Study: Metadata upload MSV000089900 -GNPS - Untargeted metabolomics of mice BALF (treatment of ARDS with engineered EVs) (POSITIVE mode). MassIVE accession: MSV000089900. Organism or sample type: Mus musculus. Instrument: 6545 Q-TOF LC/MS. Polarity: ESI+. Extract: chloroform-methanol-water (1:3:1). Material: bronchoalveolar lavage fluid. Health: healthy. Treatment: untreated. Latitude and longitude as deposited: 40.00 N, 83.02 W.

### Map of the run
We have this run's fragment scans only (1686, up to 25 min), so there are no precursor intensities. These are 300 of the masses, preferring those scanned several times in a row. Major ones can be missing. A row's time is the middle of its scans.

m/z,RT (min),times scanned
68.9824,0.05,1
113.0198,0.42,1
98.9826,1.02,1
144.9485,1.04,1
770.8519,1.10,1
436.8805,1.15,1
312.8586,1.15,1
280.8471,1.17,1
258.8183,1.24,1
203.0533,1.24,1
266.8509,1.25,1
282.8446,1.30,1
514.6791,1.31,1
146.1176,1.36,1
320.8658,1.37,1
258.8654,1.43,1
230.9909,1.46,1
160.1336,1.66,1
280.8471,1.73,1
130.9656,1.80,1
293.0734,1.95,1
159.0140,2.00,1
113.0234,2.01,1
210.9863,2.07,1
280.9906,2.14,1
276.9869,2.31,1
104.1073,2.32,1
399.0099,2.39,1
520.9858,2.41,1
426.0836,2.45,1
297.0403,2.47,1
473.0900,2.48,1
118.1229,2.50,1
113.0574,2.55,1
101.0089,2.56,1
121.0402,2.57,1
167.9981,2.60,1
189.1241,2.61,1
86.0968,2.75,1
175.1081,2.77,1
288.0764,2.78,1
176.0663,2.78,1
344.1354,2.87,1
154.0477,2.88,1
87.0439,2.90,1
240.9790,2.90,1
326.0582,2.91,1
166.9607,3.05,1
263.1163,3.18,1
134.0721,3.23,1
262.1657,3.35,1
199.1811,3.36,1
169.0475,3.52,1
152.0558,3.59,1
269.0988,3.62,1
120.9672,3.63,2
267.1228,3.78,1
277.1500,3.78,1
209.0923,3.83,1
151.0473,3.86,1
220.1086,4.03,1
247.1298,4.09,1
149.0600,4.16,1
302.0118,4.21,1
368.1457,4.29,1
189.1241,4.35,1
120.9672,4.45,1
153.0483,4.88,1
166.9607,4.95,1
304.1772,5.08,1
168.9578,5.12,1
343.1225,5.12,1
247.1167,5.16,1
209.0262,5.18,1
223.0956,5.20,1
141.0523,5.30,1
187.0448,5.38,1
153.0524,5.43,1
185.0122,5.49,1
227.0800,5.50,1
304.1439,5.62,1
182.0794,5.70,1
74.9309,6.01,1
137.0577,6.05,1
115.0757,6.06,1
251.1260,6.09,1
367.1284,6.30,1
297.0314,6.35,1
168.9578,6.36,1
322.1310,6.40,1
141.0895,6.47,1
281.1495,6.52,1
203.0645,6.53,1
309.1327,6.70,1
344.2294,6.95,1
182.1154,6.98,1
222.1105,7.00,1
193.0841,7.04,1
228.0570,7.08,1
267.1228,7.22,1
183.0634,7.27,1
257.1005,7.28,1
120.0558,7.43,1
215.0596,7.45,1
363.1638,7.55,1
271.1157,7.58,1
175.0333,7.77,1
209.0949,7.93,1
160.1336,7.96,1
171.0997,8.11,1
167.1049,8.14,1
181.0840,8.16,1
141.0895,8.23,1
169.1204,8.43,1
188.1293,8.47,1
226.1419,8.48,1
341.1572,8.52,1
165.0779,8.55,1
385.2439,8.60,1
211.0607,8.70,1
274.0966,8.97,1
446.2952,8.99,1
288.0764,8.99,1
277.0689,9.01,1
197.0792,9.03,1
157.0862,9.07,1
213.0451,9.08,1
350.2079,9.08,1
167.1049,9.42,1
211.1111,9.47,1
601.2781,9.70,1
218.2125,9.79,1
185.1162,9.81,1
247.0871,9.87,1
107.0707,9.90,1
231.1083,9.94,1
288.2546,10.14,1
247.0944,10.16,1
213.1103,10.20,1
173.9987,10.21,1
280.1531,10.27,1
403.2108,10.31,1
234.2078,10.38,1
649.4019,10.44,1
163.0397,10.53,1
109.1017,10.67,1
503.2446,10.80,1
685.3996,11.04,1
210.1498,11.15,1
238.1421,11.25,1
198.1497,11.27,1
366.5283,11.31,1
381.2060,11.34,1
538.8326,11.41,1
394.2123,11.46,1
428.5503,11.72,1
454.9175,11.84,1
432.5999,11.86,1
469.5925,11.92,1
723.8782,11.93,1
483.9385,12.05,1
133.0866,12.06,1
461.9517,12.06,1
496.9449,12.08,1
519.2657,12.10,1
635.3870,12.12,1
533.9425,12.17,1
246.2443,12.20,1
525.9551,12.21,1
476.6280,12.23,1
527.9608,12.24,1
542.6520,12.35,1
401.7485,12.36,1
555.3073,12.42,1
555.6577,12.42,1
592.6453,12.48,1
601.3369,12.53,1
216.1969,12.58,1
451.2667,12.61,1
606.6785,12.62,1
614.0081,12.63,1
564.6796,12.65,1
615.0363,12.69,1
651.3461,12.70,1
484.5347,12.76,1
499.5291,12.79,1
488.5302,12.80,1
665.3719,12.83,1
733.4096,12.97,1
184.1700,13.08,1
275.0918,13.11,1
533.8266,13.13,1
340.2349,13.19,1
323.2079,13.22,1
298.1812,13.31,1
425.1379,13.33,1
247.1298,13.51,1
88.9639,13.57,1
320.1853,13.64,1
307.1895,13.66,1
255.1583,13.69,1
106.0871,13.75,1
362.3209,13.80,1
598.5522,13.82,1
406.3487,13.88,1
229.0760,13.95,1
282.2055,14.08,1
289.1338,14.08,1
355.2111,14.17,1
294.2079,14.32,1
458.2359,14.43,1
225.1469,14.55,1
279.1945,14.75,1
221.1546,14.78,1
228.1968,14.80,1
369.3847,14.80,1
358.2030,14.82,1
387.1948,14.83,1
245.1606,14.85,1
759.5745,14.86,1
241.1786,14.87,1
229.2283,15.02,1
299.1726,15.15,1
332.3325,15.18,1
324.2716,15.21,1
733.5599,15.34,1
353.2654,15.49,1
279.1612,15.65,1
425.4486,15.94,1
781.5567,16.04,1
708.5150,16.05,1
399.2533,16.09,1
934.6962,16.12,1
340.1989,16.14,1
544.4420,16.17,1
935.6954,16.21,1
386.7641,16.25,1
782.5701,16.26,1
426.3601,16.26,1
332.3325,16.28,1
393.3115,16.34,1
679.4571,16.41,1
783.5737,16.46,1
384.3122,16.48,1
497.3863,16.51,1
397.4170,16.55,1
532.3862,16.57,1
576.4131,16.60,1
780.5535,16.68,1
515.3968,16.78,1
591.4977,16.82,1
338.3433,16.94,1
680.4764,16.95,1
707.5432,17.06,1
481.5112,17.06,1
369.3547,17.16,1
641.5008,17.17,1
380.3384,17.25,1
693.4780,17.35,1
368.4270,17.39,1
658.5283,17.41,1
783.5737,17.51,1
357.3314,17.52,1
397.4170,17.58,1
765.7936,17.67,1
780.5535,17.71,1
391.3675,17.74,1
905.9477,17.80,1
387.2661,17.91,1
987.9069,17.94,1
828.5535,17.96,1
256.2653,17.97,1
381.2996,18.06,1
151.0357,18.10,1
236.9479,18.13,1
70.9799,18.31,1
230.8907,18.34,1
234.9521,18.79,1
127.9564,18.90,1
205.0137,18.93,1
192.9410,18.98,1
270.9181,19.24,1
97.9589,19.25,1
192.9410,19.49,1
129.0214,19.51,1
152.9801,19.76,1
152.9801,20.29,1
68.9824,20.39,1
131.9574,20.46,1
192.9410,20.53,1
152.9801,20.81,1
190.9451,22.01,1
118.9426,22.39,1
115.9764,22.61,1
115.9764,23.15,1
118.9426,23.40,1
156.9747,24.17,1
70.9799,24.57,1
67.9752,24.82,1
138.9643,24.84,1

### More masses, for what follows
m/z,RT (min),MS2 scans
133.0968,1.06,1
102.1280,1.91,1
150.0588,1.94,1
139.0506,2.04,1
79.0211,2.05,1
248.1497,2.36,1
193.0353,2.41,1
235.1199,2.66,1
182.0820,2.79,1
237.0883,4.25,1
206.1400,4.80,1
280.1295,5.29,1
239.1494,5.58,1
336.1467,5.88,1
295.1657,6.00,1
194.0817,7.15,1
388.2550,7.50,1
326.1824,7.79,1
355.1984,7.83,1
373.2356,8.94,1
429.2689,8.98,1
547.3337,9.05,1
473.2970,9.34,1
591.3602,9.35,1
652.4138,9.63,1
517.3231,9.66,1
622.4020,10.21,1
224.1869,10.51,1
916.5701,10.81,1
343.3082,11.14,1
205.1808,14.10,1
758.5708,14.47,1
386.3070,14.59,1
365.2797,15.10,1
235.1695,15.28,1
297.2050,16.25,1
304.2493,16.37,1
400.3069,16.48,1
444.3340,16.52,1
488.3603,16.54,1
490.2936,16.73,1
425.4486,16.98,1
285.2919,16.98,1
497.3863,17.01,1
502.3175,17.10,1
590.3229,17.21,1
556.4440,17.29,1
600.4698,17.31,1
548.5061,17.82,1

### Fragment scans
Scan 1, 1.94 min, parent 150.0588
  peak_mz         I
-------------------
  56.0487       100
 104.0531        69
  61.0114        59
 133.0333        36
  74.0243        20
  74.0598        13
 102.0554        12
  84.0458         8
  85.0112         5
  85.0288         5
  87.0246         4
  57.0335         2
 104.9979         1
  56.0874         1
[M+H]+, C5H11NO2S, CSCCC(N)C(=O)O, Methionine [level 2]. Class: Carboxylic acids and derivatives.
Fragment ions: 104.0531 C4H10NS+ | 102.0554 C4H8NO2+ | 85.0288 C4H5O2+ | 74.0598 C3H8NO+ | 74.0243 C2H4NO2+ | 61.0114 C2H5S+ | 56.0487 C3H6N+

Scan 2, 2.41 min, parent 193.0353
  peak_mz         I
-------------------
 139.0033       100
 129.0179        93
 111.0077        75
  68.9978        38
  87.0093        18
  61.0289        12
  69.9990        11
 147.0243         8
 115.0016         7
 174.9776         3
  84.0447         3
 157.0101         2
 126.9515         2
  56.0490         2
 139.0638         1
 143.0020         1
[M+H]+ of Citric acid (C6H8O7); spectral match. OC(CC(=O)O)(CC(=O)O)C(=O)O. (Organic acids and derivatives > Carboxylic acids and derivatives).
Fragment ions: 129.0179 C5H5O4+ | 111.0077 C5H3O3+ | 68.9978 C3HO2+

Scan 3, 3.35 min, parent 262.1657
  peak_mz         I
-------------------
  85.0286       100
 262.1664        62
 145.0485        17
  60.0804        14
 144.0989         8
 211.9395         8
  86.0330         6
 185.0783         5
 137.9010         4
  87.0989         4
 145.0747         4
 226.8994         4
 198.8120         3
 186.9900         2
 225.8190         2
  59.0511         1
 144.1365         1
Level 3: CAR 5:0;O | C12H23NO5 | [M+H]+.
Fragment ions: 262.1664 C12H24NO5+ precursor | 85.0286 C4H5O2+ | 60.0804 C3H10N+

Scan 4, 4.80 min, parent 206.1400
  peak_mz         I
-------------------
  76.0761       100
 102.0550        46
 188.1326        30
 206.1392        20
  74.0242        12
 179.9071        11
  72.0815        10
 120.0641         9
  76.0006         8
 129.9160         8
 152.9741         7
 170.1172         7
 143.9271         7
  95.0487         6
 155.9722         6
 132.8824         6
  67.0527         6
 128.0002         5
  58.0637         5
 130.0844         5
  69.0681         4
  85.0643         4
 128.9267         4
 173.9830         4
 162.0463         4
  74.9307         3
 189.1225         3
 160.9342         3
[M+H]+ of C9H19NO4; best candidate, uncertain: Dexpanthenol, CC(C)(CO)C(O)C(=O)NCCCO. Likely class: Fatty Acyls. A better scan would help confirm this.
Fragment ions: 206.1392 C9H20NO4+ precursor | 170.1172 C9H16NO2+ | 102.0550 C4H8NO2+ | 95.0487 C6H7O+ | 85.0643 C5H9O+ | 76.0761 C3H10NO+ | 74.0242 C2H4NO2+ | 72.0815 C4H10N+
Ranked candidates for C9H19NO4 [M+H]+: Dexpanthenol, CC(C)(CO)C(O)C(=O)NCCCO, p=0.60 | 2,3-dihydroxy-N-(3-hydroxypropyl)-3-methylpentanamide, CCC(C)(O)C(O)C(=O)NCCCO, p=0.05 | 2,4-dihydroxy-2-(3-hydroxypropylamino)-3,3-dimethylbutanal, CC(C)(CO)C(O)(C=O)NCCCO, p=0.04 | not listed, p=0.31

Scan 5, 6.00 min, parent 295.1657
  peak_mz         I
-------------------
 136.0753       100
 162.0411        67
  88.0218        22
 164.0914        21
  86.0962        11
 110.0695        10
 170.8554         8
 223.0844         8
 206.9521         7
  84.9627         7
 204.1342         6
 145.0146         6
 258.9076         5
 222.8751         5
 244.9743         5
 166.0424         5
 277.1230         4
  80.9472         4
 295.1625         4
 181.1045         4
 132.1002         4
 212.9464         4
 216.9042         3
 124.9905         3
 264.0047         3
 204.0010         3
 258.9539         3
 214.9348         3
Tentatively H-Tyr-Leu-OH, CC(C)CC(NC(=O)C(N)Cc1ccc(O)cc1)C(=O)O or a related isomer (C15H22N2O4, [M+H]+). Likely class: Carboxylic acids and derivatives.
Fragment ions: 295.1625 C15H23N2O4+ precursor | 164.0914 C6H14NO4+ | 136.0753 C8H10NO+ | 86.0962 C5H12N+
Ranked candidates for C15H22N2O4 [M+H]+: H-Tyr-Leu-OH, CC(C)CC(NC(=O)C(N)Cc1ccc(O)cc1)C(=O)O, p=0.10 | not listed, p=0.90

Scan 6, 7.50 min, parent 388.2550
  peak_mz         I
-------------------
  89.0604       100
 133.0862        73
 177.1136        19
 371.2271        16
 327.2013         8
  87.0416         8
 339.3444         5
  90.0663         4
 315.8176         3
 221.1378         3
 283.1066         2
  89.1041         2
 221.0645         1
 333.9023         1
[M+NH4]+ of C16H34O9, probably Octaethylene glycol, OCCOCCOCCOCCOCCOCCOCCOCCO. Likely class: Organooxygen compounds.
Fragment ions: 371.2271 C16H35O9+ | 327.2013 C14H31O8+ | 133.0862 C6H13O3+ | 89.0604 C4H9O2+
Ranked candidates for C16H34O9 [M+NH4]+: Octaethylene glycol, OCCOCCOCCOCCOCCOCCOCCOCCO, p=0.90 | not listed, p=0.10

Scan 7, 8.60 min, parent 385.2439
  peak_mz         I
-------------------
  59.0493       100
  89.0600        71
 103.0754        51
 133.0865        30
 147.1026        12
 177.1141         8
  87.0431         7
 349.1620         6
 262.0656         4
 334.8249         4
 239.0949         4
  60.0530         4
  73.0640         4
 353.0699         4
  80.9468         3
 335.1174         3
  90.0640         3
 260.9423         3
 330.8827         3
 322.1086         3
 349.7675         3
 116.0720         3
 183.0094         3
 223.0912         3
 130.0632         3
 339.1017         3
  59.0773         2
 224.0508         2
[M+H]+ of C17H36O9; best candidate, uncertain: COCCOCCOCCOCCOCCOCCOCCOCCO. Likely class: Organooxygen compounds.
Fragment ions: 147.1026 C7H15O3+ | 133.0865 C6H13O3+ | 103.0754 C5H11O2+ | 89.0600 C4H9O2+ | 59.0493 C3H7O+
Ranked candidates for C17H36O9 [M+H]+: COCCOCCOCCOCCOCCOCCOCCOCCO, p=0.69 | not listed, p=0.31

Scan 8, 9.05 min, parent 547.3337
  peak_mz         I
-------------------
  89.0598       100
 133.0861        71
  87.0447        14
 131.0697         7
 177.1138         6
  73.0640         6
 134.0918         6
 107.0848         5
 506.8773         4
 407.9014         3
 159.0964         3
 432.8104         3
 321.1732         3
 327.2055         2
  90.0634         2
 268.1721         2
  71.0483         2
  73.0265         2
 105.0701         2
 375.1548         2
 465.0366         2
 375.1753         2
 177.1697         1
[M+H]+ of C24H50O13, probably dodecaethylene glycol, OCCOCCOCCOCCOCCOCCOCCOCCOCCOCCOCCOCCO. Likely class: Organooxygen compounds. A better scan would help confirm this.
Fragment ions: 133.0861 C6H13O3+ | 131.0697 C6H11O3+ | 107.0848 C8H11+ | 89.0598 C4H9O2+ | 87.0447 C4H7O2+ | 73.0640 C4H9O+
Ranked candidates for C24H50O13 [M+H]+: dodecaethylene glycol, OCCOCCOCCOCCOCCOCCOCCOCCOCCOCCOCCOCCO, p=0.78 | OCCOCCOCCOCCOCCOCCCCOCCOCCOCCOCCOCCOO, p=0.03 | not listed, p=0.19

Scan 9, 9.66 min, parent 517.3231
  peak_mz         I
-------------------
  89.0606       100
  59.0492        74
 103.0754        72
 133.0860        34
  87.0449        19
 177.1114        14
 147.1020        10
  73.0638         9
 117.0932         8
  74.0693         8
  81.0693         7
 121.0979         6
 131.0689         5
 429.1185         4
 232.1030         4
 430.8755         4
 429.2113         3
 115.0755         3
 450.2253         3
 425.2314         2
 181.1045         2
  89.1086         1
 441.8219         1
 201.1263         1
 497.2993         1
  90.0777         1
[M+H]+ of C23H48O12; best candidate, uncertain: COCCOCCOCCOCCOCCOCCOCCOCCOCCOCCOCCO. Likely class: Organooxygen compounds.
Fragment ions: 147.1020 C7H15O3+ | 133.0860 C6H13O3+ | 103.0754 C5H11O2+ | 89.0606 C4H9O2+ | 87.0449 C4H7O2+ | 81.0693 C6H9+ | 59.0492 C3H7O+
Ranked candidates for C23H48O12 [M+H]+: COCCOCCOCCOCCOCCOCCOCCOCCOCCOCCOCCO, p=0.63 | not listed, p=0.37

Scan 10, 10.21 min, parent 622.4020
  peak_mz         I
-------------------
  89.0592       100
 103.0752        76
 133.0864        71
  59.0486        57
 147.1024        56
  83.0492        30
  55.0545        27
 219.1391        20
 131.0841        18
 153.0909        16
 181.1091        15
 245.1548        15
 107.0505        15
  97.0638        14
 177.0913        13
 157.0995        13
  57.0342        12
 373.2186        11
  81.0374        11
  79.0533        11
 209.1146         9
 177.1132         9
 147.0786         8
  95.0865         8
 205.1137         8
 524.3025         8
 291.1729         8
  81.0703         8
[M+NH4]+ of C27H56O14, probably COCCOCCOCCOCCOCCOCCOCCOCCOCCOCCOCCOCCOCCO.
Fragment ions: 245.1548 C16H21O2+ | 219.1391 C14H19O2+ | 181.1091 C10H15NO2+• | 177.1132 C8H17O4+ | 177.0913 C11H13O2+ | 153.0909 C9H13O2+ | 147.1024 C7H15O3+ | 133.0864 C6H13O3+ | 103.0752 C5H11O2+ | 95.0865 C7H11+ | 89.0592 C4H9O2+ | 83.0492 C5H7O+ | 81.0703 C6H9+ | 59.0486 C3H7O+ | 57.0342 C3H5O+ | 55.0545 C4H7+
Ranked candidates for C27H56O14 [M+NH4]+: COCCOCCOCCOCCOCCOCCOCCOCCOCCOCCOCCOCCOCCO, p=0.71 | not listed, p=0.29

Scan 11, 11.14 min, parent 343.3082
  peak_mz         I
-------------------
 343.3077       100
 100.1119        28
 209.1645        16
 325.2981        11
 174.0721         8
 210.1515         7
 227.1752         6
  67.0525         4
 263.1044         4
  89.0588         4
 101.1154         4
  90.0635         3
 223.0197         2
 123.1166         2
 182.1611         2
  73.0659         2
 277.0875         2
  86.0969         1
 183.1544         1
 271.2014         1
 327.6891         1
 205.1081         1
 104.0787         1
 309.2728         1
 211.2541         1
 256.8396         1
[M+H]+ of C18H38N4O2; best candidate, uncertain: N,N'-bis(6-aminohexyl)hexanediamide, NCCCCCCNC(=O)CCCCC(=O)NCCCCCCN. A better scan would help confirm this.
Fragment ions: 343.3077 C18H39N4O2+ precursor | 325.2981 C18H37N4O+ | 227.1752 C12H23N2O2+ | 123.1166 C9H15+ | 100.1119 C6H14N+ | 86.0969 C5H12N+
Ranked candidates for C18H38N4O2 [M+H]+: N,N'-bis(6-aminohexyl)hexanediamide, NCCCCCCNC(=O)CCCCC(=O)NCCCCCCN, p=0.53 | not listed, p=0.47

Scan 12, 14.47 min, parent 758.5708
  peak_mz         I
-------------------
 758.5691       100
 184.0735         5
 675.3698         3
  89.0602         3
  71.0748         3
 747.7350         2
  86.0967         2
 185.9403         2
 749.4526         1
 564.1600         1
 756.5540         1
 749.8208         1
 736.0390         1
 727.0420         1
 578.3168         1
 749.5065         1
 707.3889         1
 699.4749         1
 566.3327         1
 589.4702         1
Fragments are those of a phosphatidylcholine. Mass fits PC 34:2, C42H80NO8P, as [M+H]+.
Fragment ions: 758.5691 C42H81NO8P+ precursor | 184.0735 C5H15NO4P+ | 86.0967 C5H12N+

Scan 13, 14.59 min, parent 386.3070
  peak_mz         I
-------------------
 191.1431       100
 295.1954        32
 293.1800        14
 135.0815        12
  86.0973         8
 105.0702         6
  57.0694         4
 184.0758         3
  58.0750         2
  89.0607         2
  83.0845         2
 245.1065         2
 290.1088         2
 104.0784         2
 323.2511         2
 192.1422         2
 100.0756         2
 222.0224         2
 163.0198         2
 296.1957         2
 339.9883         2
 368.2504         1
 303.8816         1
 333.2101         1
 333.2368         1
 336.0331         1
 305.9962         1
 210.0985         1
[M+NH4]+ of C25H36O2; best candidate, uncertain: 2,2'-Methylenebis(6-tert-butyl-4-ethylphenol), CCc1cc(Cc2cc(CC)cc(C(C)(C)C)c2O)c(O)c(C(C)(C)C)c1. Likely class: Benzene and substituted derivatives.
Fragment ions: 191.1431 C13H19O+ | 135.0815 C9H11O+ | 105.0702 C8H9+
Ranked candidates for C25H36O2 [M+NH4]+: 2,2'-Methylenebis(6-tert-butyl-4-ethylphenol), CCc1cc(Cc2cc(CC)cc(C(C)(C)C)c2O)c(O)c(C(C)(C)C)c1, p=0.57 | COc1c(Cc2cc(C)cc(C(C)(C)C)c2OC)cc(C)cc1C(C)(C)C, p=0.16 | not listed, p=0.27

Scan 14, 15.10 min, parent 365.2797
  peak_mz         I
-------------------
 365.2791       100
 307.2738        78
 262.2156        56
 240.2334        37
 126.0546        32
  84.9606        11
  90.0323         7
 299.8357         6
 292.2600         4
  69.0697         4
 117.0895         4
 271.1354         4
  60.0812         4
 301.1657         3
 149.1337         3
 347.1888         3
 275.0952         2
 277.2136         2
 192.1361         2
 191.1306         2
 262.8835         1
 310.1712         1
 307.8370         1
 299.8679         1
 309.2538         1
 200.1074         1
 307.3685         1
[M+Na]+ of C19H38N2O3: Lauramidopropyl betaine, CCCCCCCCCCCC(=O)NCCC[N+](C)(C)CC(=O)[O-], or an isomer much like it. Likely class: Carboxylic acids and derivatives.
Fragment ions: 365.2791 C19H38N2NaO3+ precursor | 262.2156 C15H29NNaO+ | 240.2334 C15H30NO+ | 126.0546 C6H8NO2+ | 90.0323 C4H5NNa+ | 69.0697 C5H9+ | 60.0812 C3H10N+

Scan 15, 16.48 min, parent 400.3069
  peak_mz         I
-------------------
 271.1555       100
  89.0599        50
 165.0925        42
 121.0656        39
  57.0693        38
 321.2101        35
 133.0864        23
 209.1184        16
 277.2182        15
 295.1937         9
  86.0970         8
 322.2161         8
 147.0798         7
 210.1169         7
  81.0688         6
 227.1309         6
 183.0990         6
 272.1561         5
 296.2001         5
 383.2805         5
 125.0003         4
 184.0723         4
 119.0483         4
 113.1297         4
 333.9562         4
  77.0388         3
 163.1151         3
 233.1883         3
[M+NH4]+ of C22H38O5, probably Triton X-45(n=4), CC(C)(C)CC(C)(C)c1ccc(OCCOCCOCCOCCO)cc1. Likely class: Benzene and substituted derivatives.
Fragment ions: 383.2805 C22H39O5+ | 271.1555 C14H23O5+ | 209.1184 C12H17O3+ | 147.0798 C10H11O+ | 121.0656 C8H9O+ | 57.0693 C4H9+
Ranked candidates for C22H38O5 [M+NH4]+: Triton X-45(n=4), CC(C)(C)CC(C)(C)c1ccc(OCCOCCOCCOCCO)cc1, p=0.77 | not listed, p=0.23

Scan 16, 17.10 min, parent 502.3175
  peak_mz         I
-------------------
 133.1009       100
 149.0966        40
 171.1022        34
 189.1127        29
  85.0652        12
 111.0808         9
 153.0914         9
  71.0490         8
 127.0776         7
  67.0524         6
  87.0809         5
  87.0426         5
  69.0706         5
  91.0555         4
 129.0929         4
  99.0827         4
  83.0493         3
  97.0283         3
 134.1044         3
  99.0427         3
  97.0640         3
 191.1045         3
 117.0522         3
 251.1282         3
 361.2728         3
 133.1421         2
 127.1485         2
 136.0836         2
[M+NH4]+ of C29H40O6, probably CCCc1ccc(C2OC(C(O)CO)C3OC(c4ccc(CCC)cc4)OC(CCC)C3O2)cc1. Likely class: Benzene and substituted derivatives.
Fragment ions: 189.1127 C9H17O4+ | 171.1022 C9H15O3+ | 153.0914 C9H13O2+ | 149.0966 C10H13O+ | 133.1009 C10H13+ | 111.0808 C7H11O+ | 87.0809 C5H11O+ | 85.0652 C5H9O+ | 71.0490 C4H7O+ | 69.0706 C5H9+
Ranked candidates for C29H40O6 [M+NH4]+: CCCc1ccc(C2OC(C(O)CO)C3OC(c4ccc(CCC)cc4)OC(CCC)C3O2)cc1, p=0.78 | not listed, p=0.22

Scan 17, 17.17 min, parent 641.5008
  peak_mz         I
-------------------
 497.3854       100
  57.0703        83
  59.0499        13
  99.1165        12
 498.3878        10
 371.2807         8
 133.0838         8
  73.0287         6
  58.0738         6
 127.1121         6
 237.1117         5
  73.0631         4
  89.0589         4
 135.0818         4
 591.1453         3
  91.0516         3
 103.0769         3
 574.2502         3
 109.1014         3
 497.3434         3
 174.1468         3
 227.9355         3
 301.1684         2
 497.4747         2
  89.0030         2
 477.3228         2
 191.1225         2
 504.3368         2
Tentatively CCCCC(CC)C(=O)OCC(COC(=O)C(CC)CCCC)(COC(=O)C(CC)CCCC)COC(=O)C(CC)CCCC or a related isomer (C37H68O8, [M+H]+). Likely class: Carboxylic acids and derivatives.
Fragment ions: 497.3854 C29H53O6+ | 371.2807 C21H39O5+ | 237.1117 C13H17O4+ | 127.1121 C8H15O+ | 99.1165 C7H15+ | 73.0287 C3H5O2+ | 59.0499 C3H7O+ | 57.0703 C4H9+
Ranked candidates for C37H68O8 [M+H]+: CCCCC(CC)C(=O)OCC(COC(=O)C(CC)CCCC)(COC(=O)C(CC)CCCC)COC(=O)C(CC)CCCC, p=0.24 | CCCC(CCC)C(=O)OCC(COC(=O)C(CCC)CCC)(COC(=O)C(CCC)CCC)COC(=O)C(CCC)CCC, p=0.09 | [3-octanoyloxy-2,2-bis(octanoyloxymethyl)propyl] octanoate, CCCCCCCC(=O)OCC(COC(=O)CCCCCCC)(COC(=O)CCCCCCC)COC(=O)CCCCCCC, p=0.08 | CCCCC(C)(C)C(=O)OCC(COC(=O)C(C)(C)CCCC)(COC(=O)C(C)(C)CCCC)COC(=O)C(C)(C)CCCC, p=0.04 | CC(C)C(C(=O)OCC(COC(=O)C(C(C)C)C(C)C)(COC(=O)C(C(C)C)C(C)C)COC(=O)C(C(C)C)C(C)C)C(C)C, p=0.04 | not listed, p=0.51

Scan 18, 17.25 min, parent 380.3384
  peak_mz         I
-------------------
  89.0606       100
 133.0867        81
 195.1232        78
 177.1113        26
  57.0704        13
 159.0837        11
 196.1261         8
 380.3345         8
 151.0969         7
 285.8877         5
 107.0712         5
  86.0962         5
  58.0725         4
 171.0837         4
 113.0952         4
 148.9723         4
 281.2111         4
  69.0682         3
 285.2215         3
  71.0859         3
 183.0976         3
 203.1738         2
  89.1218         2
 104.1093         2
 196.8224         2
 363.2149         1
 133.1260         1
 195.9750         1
Tentatively 3,6,9,12-Tetraoxatetracosan-1-ol, CCCCCCCCCCCCOCCOCCOCCOCCO or a related isomer (C20H42O5, [M+NH4]+). Likely class: Organooxygen compounds.
Fragment ions: 380.3345 C20H46NO5+ precursor | 195.1232 C8H19O5+ | 151.0969 C6H15O4+ | 107.0712 C4H11O3+ | 57.0704 C4H9+

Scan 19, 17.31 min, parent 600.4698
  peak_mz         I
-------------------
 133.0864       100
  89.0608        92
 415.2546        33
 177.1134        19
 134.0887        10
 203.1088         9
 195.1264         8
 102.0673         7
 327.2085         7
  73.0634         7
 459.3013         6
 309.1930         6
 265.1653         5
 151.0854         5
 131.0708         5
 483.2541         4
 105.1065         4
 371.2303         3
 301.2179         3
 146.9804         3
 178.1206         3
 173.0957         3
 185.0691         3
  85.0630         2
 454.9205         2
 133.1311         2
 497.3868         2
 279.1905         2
Likely Polidocanol, CCCCCCCCCCCCOCCOCCOCCOCCOCCOCCOCCOCCOCCO or a close isomer (C30H62O10, [M+NH4]+). A better scan would help confirm this.
Fragment ions: 415.2546 C18H39O10+ | 265.1653 C12H25O6+ | 177.1134 C8H17O4+ | 133.0864 C6H13O3+ | 131.0708 C6H11O3+ | 89.0608 C4H9O2+

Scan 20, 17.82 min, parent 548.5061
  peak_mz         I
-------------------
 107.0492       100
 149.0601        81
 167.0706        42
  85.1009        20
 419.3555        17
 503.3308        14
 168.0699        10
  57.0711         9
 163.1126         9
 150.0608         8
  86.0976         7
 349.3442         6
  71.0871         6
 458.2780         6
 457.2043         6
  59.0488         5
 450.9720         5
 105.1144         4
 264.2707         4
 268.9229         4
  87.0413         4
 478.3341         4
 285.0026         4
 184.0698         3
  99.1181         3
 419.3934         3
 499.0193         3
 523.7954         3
Likely Irganox 1076, CCCCCCCCCCCCCCCCCCOC(=O)CCc1cc(C(C)(C)C)c(O)c(C(C)(C)C)c1 or a close isomer (C35H62O3, [M+NH4]+). Likely class: Fatty Acyls. A better scan would help confirm this.
Fragment ions: 167.0706 C9H11O3+ | 163.1126 C11H15O+ | 149.0601 C9H9O2+ | 107.0492 C7H7O+ | 85.1009 C6H13+ | 59.0488 C3H7O+

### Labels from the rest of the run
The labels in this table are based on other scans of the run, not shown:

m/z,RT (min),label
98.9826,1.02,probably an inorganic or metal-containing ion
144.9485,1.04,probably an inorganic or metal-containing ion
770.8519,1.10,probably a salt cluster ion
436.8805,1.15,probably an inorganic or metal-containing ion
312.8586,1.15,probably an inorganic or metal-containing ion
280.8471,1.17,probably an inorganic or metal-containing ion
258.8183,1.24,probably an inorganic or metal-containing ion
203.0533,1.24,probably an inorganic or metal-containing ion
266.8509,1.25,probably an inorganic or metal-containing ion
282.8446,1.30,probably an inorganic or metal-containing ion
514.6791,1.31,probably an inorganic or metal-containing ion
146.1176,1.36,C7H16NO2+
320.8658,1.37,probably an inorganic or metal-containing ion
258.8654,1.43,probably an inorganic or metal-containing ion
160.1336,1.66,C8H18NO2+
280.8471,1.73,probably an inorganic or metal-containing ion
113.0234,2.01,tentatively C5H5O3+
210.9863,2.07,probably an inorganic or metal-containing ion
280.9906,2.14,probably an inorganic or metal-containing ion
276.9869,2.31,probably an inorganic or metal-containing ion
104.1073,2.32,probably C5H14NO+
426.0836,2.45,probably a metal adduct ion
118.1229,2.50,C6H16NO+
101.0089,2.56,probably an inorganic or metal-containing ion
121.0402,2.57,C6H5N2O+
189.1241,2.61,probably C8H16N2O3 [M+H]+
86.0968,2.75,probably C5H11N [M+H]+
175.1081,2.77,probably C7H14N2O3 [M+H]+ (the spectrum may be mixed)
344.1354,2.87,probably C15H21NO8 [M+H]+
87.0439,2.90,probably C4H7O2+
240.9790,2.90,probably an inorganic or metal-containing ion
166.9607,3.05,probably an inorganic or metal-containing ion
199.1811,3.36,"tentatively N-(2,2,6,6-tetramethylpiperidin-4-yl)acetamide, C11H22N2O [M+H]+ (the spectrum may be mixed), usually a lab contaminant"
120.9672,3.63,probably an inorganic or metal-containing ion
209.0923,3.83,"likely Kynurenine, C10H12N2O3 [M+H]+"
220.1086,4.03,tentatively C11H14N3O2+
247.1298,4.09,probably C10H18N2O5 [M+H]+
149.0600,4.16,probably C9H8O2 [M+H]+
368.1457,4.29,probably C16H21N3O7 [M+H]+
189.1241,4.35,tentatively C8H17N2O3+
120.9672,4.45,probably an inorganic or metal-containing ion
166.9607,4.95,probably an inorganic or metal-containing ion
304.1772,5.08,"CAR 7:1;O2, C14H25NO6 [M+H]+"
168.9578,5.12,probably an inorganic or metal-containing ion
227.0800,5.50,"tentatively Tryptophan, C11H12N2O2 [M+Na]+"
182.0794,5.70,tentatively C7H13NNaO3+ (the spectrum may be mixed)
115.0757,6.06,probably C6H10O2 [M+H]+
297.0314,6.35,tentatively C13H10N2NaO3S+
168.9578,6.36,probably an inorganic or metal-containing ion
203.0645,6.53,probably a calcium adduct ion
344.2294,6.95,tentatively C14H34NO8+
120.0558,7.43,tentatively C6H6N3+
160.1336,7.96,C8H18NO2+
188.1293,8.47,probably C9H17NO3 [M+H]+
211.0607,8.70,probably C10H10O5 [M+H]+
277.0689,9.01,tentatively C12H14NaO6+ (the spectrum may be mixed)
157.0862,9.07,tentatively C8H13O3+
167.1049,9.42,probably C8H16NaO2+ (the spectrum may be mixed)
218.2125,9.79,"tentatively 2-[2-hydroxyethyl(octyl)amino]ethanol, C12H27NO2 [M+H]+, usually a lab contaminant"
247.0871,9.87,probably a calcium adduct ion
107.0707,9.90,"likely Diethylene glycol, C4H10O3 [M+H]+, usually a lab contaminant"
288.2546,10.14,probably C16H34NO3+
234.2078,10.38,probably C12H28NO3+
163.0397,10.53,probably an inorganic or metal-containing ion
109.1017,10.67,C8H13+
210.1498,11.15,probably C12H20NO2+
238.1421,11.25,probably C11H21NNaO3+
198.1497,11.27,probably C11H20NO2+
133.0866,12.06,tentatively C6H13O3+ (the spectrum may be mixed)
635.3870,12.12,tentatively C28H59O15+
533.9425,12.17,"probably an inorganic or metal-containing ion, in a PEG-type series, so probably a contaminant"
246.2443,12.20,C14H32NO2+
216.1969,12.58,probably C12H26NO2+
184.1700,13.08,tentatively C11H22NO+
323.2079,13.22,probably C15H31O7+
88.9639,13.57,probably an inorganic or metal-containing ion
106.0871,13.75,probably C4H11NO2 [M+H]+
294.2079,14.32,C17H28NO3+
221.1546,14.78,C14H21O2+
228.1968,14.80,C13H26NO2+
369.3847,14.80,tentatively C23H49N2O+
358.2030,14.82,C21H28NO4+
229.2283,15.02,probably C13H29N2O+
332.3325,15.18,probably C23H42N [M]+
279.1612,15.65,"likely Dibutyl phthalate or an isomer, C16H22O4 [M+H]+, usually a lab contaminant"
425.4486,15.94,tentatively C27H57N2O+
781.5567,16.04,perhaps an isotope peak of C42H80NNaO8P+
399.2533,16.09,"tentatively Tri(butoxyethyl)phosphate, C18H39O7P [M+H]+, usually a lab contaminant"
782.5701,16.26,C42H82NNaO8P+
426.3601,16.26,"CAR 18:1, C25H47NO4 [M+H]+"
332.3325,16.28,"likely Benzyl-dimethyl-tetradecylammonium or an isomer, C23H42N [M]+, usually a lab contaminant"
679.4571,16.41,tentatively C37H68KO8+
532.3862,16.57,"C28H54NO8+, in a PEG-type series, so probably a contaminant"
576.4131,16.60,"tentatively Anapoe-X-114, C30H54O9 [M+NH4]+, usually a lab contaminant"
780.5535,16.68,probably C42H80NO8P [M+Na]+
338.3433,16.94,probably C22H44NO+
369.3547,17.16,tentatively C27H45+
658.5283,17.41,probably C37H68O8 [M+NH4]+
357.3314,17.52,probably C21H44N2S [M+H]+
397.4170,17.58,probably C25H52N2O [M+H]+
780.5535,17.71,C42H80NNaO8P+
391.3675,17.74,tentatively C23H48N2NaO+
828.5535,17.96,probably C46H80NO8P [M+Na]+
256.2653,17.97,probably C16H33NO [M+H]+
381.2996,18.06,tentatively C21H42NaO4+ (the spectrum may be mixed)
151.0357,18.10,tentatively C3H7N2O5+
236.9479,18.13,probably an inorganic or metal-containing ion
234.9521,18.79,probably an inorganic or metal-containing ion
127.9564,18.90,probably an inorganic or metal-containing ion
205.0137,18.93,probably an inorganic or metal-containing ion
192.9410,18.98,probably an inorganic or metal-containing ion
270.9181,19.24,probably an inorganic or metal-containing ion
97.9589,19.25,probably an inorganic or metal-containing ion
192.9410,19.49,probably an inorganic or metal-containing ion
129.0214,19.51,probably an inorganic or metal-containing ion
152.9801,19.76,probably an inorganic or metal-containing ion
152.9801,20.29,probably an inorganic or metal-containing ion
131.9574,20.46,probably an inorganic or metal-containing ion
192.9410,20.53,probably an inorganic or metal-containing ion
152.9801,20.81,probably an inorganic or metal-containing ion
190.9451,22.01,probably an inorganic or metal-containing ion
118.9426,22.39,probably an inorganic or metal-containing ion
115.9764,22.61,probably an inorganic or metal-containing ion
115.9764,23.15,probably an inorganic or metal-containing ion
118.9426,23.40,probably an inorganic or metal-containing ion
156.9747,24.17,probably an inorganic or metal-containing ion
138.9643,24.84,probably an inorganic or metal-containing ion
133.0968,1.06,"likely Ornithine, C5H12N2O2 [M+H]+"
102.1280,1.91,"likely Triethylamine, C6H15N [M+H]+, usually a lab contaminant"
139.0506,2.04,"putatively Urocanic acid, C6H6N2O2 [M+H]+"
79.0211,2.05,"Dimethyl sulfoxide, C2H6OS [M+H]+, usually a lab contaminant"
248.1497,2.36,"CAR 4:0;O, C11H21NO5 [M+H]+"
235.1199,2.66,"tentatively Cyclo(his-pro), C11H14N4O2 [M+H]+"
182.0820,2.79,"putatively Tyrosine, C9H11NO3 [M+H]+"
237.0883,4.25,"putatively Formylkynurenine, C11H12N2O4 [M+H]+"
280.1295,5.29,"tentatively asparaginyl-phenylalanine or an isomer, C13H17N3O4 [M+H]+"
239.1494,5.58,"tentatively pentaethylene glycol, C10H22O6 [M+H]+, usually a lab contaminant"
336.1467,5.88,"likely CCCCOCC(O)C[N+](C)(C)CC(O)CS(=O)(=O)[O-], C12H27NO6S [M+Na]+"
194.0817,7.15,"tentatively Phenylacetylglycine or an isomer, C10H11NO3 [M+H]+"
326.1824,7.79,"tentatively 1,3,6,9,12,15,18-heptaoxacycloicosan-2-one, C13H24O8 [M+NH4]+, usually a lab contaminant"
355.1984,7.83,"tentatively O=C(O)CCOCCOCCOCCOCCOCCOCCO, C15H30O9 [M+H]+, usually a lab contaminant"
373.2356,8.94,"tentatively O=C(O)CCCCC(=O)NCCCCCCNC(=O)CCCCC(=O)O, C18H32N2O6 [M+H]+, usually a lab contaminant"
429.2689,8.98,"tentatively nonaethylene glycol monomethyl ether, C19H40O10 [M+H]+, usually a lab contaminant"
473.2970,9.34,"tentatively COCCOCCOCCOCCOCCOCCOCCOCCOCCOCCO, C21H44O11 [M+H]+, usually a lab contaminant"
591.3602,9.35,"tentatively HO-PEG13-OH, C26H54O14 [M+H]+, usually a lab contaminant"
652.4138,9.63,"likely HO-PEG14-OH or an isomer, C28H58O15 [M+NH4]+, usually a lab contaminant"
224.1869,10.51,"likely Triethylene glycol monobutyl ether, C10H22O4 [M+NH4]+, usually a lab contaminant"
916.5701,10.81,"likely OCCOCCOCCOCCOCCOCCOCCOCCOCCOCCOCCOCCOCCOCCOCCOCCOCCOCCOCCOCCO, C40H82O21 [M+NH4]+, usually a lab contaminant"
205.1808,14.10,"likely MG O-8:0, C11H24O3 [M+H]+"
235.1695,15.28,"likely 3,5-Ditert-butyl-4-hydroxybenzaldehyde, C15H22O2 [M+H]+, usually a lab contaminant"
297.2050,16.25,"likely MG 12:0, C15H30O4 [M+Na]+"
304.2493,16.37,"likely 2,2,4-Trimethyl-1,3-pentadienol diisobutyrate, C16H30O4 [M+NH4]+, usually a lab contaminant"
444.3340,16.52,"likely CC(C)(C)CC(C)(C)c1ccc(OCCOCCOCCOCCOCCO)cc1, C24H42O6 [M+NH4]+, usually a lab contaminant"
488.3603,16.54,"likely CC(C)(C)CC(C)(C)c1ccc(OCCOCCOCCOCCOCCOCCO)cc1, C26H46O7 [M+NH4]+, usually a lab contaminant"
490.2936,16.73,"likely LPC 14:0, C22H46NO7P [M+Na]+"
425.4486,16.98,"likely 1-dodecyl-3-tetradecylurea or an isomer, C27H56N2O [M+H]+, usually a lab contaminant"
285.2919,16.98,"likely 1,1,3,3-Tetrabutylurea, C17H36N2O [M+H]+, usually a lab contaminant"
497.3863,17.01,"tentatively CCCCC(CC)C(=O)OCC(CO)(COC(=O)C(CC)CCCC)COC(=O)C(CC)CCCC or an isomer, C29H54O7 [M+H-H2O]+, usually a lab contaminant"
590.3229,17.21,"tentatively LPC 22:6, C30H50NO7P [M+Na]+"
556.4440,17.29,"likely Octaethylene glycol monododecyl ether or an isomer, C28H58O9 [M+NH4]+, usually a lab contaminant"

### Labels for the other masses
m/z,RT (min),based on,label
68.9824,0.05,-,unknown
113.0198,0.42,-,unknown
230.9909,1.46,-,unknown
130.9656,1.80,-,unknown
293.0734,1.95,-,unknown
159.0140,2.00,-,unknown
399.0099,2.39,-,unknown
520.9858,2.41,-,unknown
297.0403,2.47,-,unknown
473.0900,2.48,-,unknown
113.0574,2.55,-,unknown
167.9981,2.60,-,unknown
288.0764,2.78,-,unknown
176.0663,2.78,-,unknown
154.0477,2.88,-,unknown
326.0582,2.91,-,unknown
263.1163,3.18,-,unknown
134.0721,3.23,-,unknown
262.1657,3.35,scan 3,"CAR 5:0;O, C12H23NO5 [M+H]+"
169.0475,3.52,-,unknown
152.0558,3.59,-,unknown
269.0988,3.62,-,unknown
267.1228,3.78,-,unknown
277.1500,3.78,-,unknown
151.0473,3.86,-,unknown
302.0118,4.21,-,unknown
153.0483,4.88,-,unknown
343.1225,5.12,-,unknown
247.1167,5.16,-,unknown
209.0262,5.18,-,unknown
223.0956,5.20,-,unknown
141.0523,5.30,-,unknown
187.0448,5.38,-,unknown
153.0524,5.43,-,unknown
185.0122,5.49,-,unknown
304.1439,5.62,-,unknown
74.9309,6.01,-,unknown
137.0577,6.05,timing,probably [M+Na]+ of the molecule that gives 115.0757 (C6H10O2)
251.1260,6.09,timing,probably [2M+Na]+ of the molecule that gives 115.0757 (C6H10O2)
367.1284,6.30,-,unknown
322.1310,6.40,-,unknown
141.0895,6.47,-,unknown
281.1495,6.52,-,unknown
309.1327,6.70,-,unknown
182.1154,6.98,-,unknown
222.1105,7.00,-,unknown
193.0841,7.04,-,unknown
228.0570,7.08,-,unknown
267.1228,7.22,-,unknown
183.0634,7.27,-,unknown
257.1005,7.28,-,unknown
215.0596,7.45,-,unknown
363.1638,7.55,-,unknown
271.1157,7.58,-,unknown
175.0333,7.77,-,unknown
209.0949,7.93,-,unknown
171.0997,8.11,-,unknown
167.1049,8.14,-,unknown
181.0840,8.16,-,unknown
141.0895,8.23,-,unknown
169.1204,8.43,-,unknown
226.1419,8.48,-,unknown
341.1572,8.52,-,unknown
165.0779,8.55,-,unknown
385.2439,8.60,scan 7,"tentatively COCCOCCOCCOCCOCCOCCOCCOCCO, C17H36O9 [M+H]+, usually a lab contaminant"
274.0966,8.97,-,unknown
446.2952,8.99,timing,"probably [M+NH4]+ of the molecule that gives 429.2689 (tentatively nonaethylene glycol monomethyl ether), usually a lab contaminant"
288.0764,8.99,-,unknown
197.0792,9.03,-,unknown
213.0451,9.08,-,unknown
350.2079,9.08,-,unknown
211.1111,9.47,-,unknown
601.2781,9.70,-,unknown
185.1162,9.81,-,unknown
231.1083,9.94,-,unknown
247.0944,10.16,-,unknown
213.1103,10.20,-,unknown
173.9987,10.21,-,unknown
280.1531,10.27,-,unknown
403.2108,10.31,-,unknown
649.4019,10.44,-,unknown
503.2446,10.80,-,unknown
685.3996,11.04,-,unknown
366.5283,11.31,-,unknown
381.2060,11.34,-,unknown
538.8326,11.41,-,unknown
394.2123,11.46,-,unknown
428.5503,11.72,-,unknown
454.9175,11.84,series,"probably a PEG-type polymer or detergent, in a series with steps of C2H4O"
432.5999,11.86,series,"probably a PEG-type polymer or detergent, in a series with steps of C2H4O"
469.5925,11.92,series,"probably a PEG-type polymer or detergent, in a series with steps of C2H4O"
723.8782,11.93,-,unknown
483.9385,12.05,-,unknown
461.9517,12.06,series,"probably a PEG-type polymer or detergent, in a series with steps of C2H4O"
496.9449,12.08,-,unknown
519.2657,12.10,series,"probably a PEG-type polymer or detergent, in a series with steps of C2H4O"
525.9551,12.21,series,"probably a PEG-type polymer or detergent, in a series with steps of C2H4O"
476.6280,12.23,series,"probably a PEG-type polymer or detergent, in a series with steps of C2H4O"
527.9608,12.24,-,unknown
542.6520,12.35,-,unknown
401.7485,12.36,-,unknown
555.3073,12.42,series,"probably a PEG-type polymer or detergent, in a series with steps of C2H4O"
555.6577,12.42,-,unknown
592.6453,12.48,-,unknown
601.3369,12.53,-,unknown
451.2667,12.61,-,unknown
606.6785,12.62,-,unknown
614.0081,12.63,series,"probably a PEG-type polymer or detergent, in a series with steps of C2H4O"
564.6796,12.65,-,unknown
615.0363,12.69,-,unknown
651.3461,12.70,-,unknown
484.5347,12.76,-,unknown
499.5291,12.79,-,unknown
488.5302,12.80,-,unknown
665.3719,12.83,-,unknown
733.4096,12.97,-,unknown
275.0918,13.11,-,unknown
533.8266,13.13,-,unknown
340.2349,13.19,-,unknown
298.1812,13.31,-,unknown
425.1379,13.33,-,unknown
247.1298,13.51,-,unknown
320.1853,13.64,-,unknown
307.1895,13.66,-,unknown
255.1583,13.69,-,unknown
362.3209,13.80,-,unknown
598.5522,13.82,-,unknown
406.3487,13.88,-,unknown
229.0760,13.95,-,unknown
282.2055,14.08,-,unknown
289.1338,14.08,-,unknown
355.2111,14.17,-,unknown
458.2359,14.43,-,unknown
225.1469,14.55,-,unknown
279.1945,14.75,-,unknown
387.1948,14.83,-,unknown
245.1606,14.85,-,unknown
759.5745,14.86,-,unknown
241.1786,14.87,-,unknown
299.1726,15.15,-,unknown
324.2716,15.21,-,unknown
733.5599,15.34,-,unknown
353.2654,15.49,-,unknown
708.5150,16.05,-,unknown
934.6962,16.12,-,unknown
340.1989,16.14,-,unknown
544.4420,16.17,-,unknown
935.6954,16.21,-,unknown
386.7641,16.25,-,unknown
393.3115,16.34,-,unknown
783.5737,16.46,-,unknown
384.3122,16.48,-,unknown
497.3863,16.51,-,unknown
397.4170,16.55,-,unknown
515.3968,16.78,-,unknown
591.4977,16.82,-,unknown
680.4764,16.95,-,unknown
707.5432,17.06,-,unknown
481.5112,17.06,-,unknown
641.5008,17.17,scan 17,"tentatively CCCCC(CC)C(=O)OCC(COC(=O)C(CC)CCCC)(COC(=O)C(CC)CCCC)COC(=O)C(CC)CCCC or an isomer, C37H68O8 [M+H]+, usually a lab contaminant"
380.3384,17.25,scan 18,"tentatively 3,6,9,12-Tetraoxatetracosan-1-ol or an isomer, C20H42O5 [M+NH4]+, usually a lab contaminant"
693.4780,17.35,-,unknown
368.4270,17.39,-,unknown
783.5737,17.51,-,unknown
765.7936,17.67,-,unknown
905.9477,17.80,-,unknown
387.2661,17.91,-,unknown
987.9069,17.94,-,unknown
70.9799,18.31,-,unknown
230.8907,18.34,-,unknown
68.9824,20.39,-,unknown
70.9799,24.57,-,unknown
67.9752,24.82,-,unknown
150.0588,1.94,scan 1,"putatively Methionine, C5H11NO2S [M+H]+"
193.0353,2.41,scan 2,"putatively Citric acid, C6H8O7 [M+H]+"
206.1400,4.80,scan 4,"tentatively Dexpanthenol, C9H19NO4 [M+H]+"
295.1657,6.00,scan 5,"tentatively H-Tyr-Leu-OH or an isomer, C15H22N2O4 [M+H]+"
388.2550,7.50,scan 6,"likely Octaethylene glycol, C16H34O9 [M+NH4]+, usually a lab contaminant"
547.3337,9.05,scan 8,"likely dodecaethylene glycol, C24H50O13 [M+H]+, usually a lab contaminant"
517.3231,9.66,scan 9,"tentatively COCCOCCOCCOCCOCCOCCOCCOCCOCCOCCOCCO, C23H48O12 [M+H]+, usually a lab contaminant"
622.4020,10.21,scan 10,"likely COCCOCCOCCOCCOCCOCCOCCOCCOCCOCCOCCOCCOCCO, C27H56O14 [M+NH4]+, usually a lab contaminant"
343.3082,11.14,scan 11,"tentatively N,N'-bis(6-aminohexyl)hexanediamide, C18H38N4O2 [M+H]+, usually a lab contaminant"
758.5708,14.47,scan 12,"PC 34:2, C42H80NO8P [M+H]+"
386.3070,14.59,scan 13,"tentatively 2,2'-Methylenebis(6-tert-butyl-4-ethylphenol), C25H36O2 [M+NH4]+, usually a lab contaminant"
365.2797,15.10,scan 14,"Lauramidopropyl betaine or an isomer, C19H38N2O3 [M+Na]+, usually a lab contaminant"
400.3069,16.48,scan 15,"likely Triton X-45(n=4), C22H38O5 [M+NH4]+, usually a lab contaminant"
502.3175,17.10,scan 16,"likely CCCc1ccc(C2OC(C(O)CO)C3OC(c4ccc(CCC)cc4)OC(CCC)C3O2)cc1, C29H40O6 [M+NH4]+"
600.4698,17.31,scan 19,"likely Polidocanol or an isomer, C30H62O10 [M+NH4]+, usually a lab contaminant"
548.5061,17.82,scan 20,"likely Irganox 1076 or an isomer, C35H62O3 [M+NH4]+, usually a lab contaminant"

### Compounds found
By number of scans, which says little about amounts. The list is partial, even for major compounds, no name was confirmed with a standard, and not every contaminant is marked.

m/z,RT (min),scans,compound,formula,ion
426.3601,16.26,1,CAR 18:1,C25H47NO4,[M+H]+
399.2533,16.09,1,"tentatively Tri(butoxyethyl)phosphate, usually a lab contaminant",C18H39O7P,[M+H]+
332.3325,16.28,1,"likely Benzyl-dimethyl-tetradecylammonium or an isomer, usually a lab contaminant",C23H42N,[M]+
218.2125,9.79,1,"tentatively 2-[2-hydroxyethyl(octyl)amino]ethanol, usually a lab contaminant",C12H27NO2,[M+H]+
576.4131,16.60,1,"tentatively Anapoe-X-114, usually a lab contaminant",C30H54O9,[M+NH4]+
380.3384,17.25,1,"tentatively 3,6,9,12-Tetraoxatetracosan-1-ol or an isomer, usually a lab contaminant",C20H42O5,[M+NH4]+
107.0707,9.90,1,"likely Diethylene glycol, usually a lab contaminant",C4H10O3,[M+H]+
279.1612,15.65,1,"likely Dibutyl phthalate or an isomer, usually a lab contaminant",C16H22O4,[M+H]+
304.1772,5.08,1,CAR 7:1;O2,C14H25NO6,[M+H]+
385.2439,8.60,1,"tentatively COCCOCCOCCOCCOCCOCCOCCOCCO, usually a lab contaminant",C17H36O9,[M+H]+
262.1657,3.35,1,CAR 5:0;O,C12H23NO5,[M+H]+
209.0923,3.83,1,likely Kynurenine,C10H12N2O3,[M+H]+
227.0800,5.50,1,tentatively Tryptophan,C11H12N2O2,[M+Na]+
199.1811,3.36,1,"tentatively N-(2,2,6,6-tetramethylpiperidin-4-yl)acetamide (the spectrum may be mixed), usually a lab contaminant",C11H22N2O,[M+H]+
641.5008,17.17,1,"tentatively CCCCC(CC)C(=O)OCC(COC(=O)C(CC)CCCC)(COC(=O)C(CC)CCCC)COC(=O)C(CC)CCCC or an isomer, usually a lab contaminant",C37H68O8,[M+H]+
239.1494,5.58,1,"tentatively pentaethylene glycol, usually a lab contaminant",C10H22O6,[M+H]+
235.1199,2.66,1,tentatively Cyclo(his-pro),C11H14N4O2,[M+H]+
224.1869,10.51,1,"likely Triethylene glycol monobutyl ether, usually a lab contaminant",C10H22O4,[M+NH4]+
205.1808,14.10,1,likely MG O-8:0,C11H24O3,[M+H]+
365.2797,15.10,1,"Lauramidopropyl betaine or an isomer, usually a lab contaminant",C19H38N2O3,[M+Na]+
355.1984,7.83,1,"tentatively O=C(O)CCOCCOCCOCCOCCOCCOCCO, usually a lab contaminant",C15H30O9,[M+H]+
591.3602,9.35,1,"tentatively HO-PEG13-OH, usually a lab contaminant",C26H54O14,[M+H]+
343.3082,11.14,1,"tentatively N,N'-bis(6-aminohexyl)hexanediamide, usually a lab contaminant",C18H38N4O2,[M+H]+
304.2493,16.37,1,"likely 2,2,4-Trimethyl-1,3-pentadienol diisobutyrate, usually a lab contaminant",C16H30O4,[M+NH4]+
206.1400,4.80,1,tentatively Dexpanthenol,C9H19NO4,[M+H]+
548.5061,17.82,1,"likely Irganox 1076 or an isomer, usually a lab contaminant",C35H62O3,[M+NH4]+
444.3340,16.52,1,"likely CC(C)(C)CC(C)(C)c1ccc(OCCOCCOCCOCCOCCO)cc1, usually a lab contaminant",C24H42O6,[M+NH4]+
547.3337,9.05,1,"likely dodecaethylene glycol, usually a lab contaminant",C24H50O13,[M+H]+
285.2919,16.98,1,"likely 1,1,3,3-Tetrabutylurea, usually a lab contaminant",C17H36N2O,[M+H]+
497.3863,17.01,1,"tentatively CCCCC(CC)C(=O)OCC(CO)(COC(=O)C(CC)CCCC)COC(=O)C(CC)CCCC or an isomer, usually a lab contaminant",C29H54O7,[M+H-H2O]+
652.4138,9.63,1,"likely HO-PEG14-OH or an isomer, usually a lab contaminant",C28H58O15,[M+NH4]+
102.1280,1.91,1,"likely Triethylamine, usually a lab contaminant",C6H15N,[M+H]+
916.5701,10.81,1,"likely OCCOCCOCCOCCOCCOCCOCCOCCOCCOCCOCCOCCOCCOCCOCCOCCOCCOCCOCCOCCO, usually a lab contaminant",C40H82O21,[M+NH4]+
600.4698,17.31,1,"likely Polidocanol or an isomer, usually a lab contaminant",C30H62O10,[M+NH4]+
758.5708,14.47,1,PC 34:2,C42H80NO8P,[M+H]+
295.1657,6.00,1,tentatively H-Tyr-Leu-OH or an isomer,C15H22N2O4,[M+H]+
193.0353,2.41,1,putatively Citric acid,C6H8O7,[M+H]+
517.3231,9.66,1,"tentatively COCCOCCOCCOCCOCCOCCOCCOCCOCCOCCOCCO, usually a lab contaminant",C23H48O12,[M+H]+
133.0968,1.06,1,likely Ornithine,C5H12N2O2,[M+H]+
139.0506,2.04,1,putatively Urocanic acid,C6H6N2O2,[M+H]+
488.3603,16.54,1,"likely CC(C)(C)CC(C)(C)c1ccc(OCCOCCOCCOCCOCCOCCO)cc1, usually a lab contaminant",C26H46O7,[M+NH4]+
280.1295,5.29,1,tentatively asparaginyl-phenylalanine or an isomer,C13H17N3O4,[M+H]+
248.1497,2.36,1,CAR 4:0;O,C11H21NO5,[M+H]+
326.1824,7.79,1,"tentatively 1,3,6,9,12,15,18-heptaoxacycloicosan-2-one, usually a lab contaminant",C13H24O8,[M+NH4]+
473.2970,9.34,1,"tentatively COCCOCCOCCOCCOCCOCCOCCOCCOCCOCCO, usually a lab contaminant",C21H44O11,[M+H]+
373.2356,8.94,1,"tentatively O=C(O)CCCCC(=O)NCCCCCCNC(=O)CCCCC(=O)O, usually a lab contaminant",C18H32N2O6,[M+H]+
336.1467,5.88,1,likely CCCCOCC(O)C[N+](C)(C)CC(O)CS(=O)(=O)[O-],C12H27NO6S,[M+Na]+
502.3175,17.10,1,likely CCCc1ccc(C2OC(C(O)CO)C3OC(c4ccc(CCC)cc4)OC(CCC)C3O2)cc1,C29H40O6,[M+NH4]+
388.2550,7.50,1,"likely Octaethylene glycol, usually a lab contaminant",C16H34O9,[M+NH4]+
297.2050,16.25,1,likely MG 12:0,C15H30O4,[M+Na]+
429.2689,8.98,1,"tentatively nonaethylene glycol monomethyl ether, usually a lab contaminant",C19H40O10,[M+H]+
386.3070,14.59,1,"tentatively 2,2'-Methylenebis(6-tert-butyl-4-ethylphenol), usually a lab contaminant",C25H36O2,[M+NH4]+
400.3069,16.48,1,"likely Triton X-45(n=4), usually a lab contaminant",C22H38O5,[M+NH4]+
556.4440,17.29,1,"likely Octaethylene glycol monododecyl ether or an isomer, usually a lab contaminant",C28H58O9,[M+NH4]+
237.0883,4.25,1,putatively Formylkynurenine,C11H12N2O4,[M+H]+
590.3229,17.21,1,tentatively LPC 22:6,C30H50NO7P,[M+Na]+
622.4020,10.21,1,"likely COCCOCCOCCOCCOCCOCCOCCOCCOCCOCCOCCOCCOCCO, usually a lab contaminant",C27H56O14,[M+NH4]+
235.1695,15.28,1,"likely 3,5-Ditert-butyl-4-hydroxybenzaldehyde, usually a lab contaminant",C15H22O2,[M+H]+
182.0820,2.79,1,putatively Tyrosine,C9H11NO3,[M+H]+
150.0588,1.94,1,putatively Methionine,C5H11NO2S,[M+H]+
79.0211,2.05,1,"Dimethyl sulfoxide, usually a lab contaminant",C2H6OS,[M+H]+
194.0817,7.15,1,tentatively Phenylacetylglycine or an isomer,C10H11NO3,[M+H]+
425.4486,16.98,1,"likely 1-dodecyl-3-tetradecylurea or an isomer, usually a lab contaminant",C27H56N2O,[M+H]+
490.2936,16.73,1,likely LPC 14:0,C22H46NO7P,[M+Na]+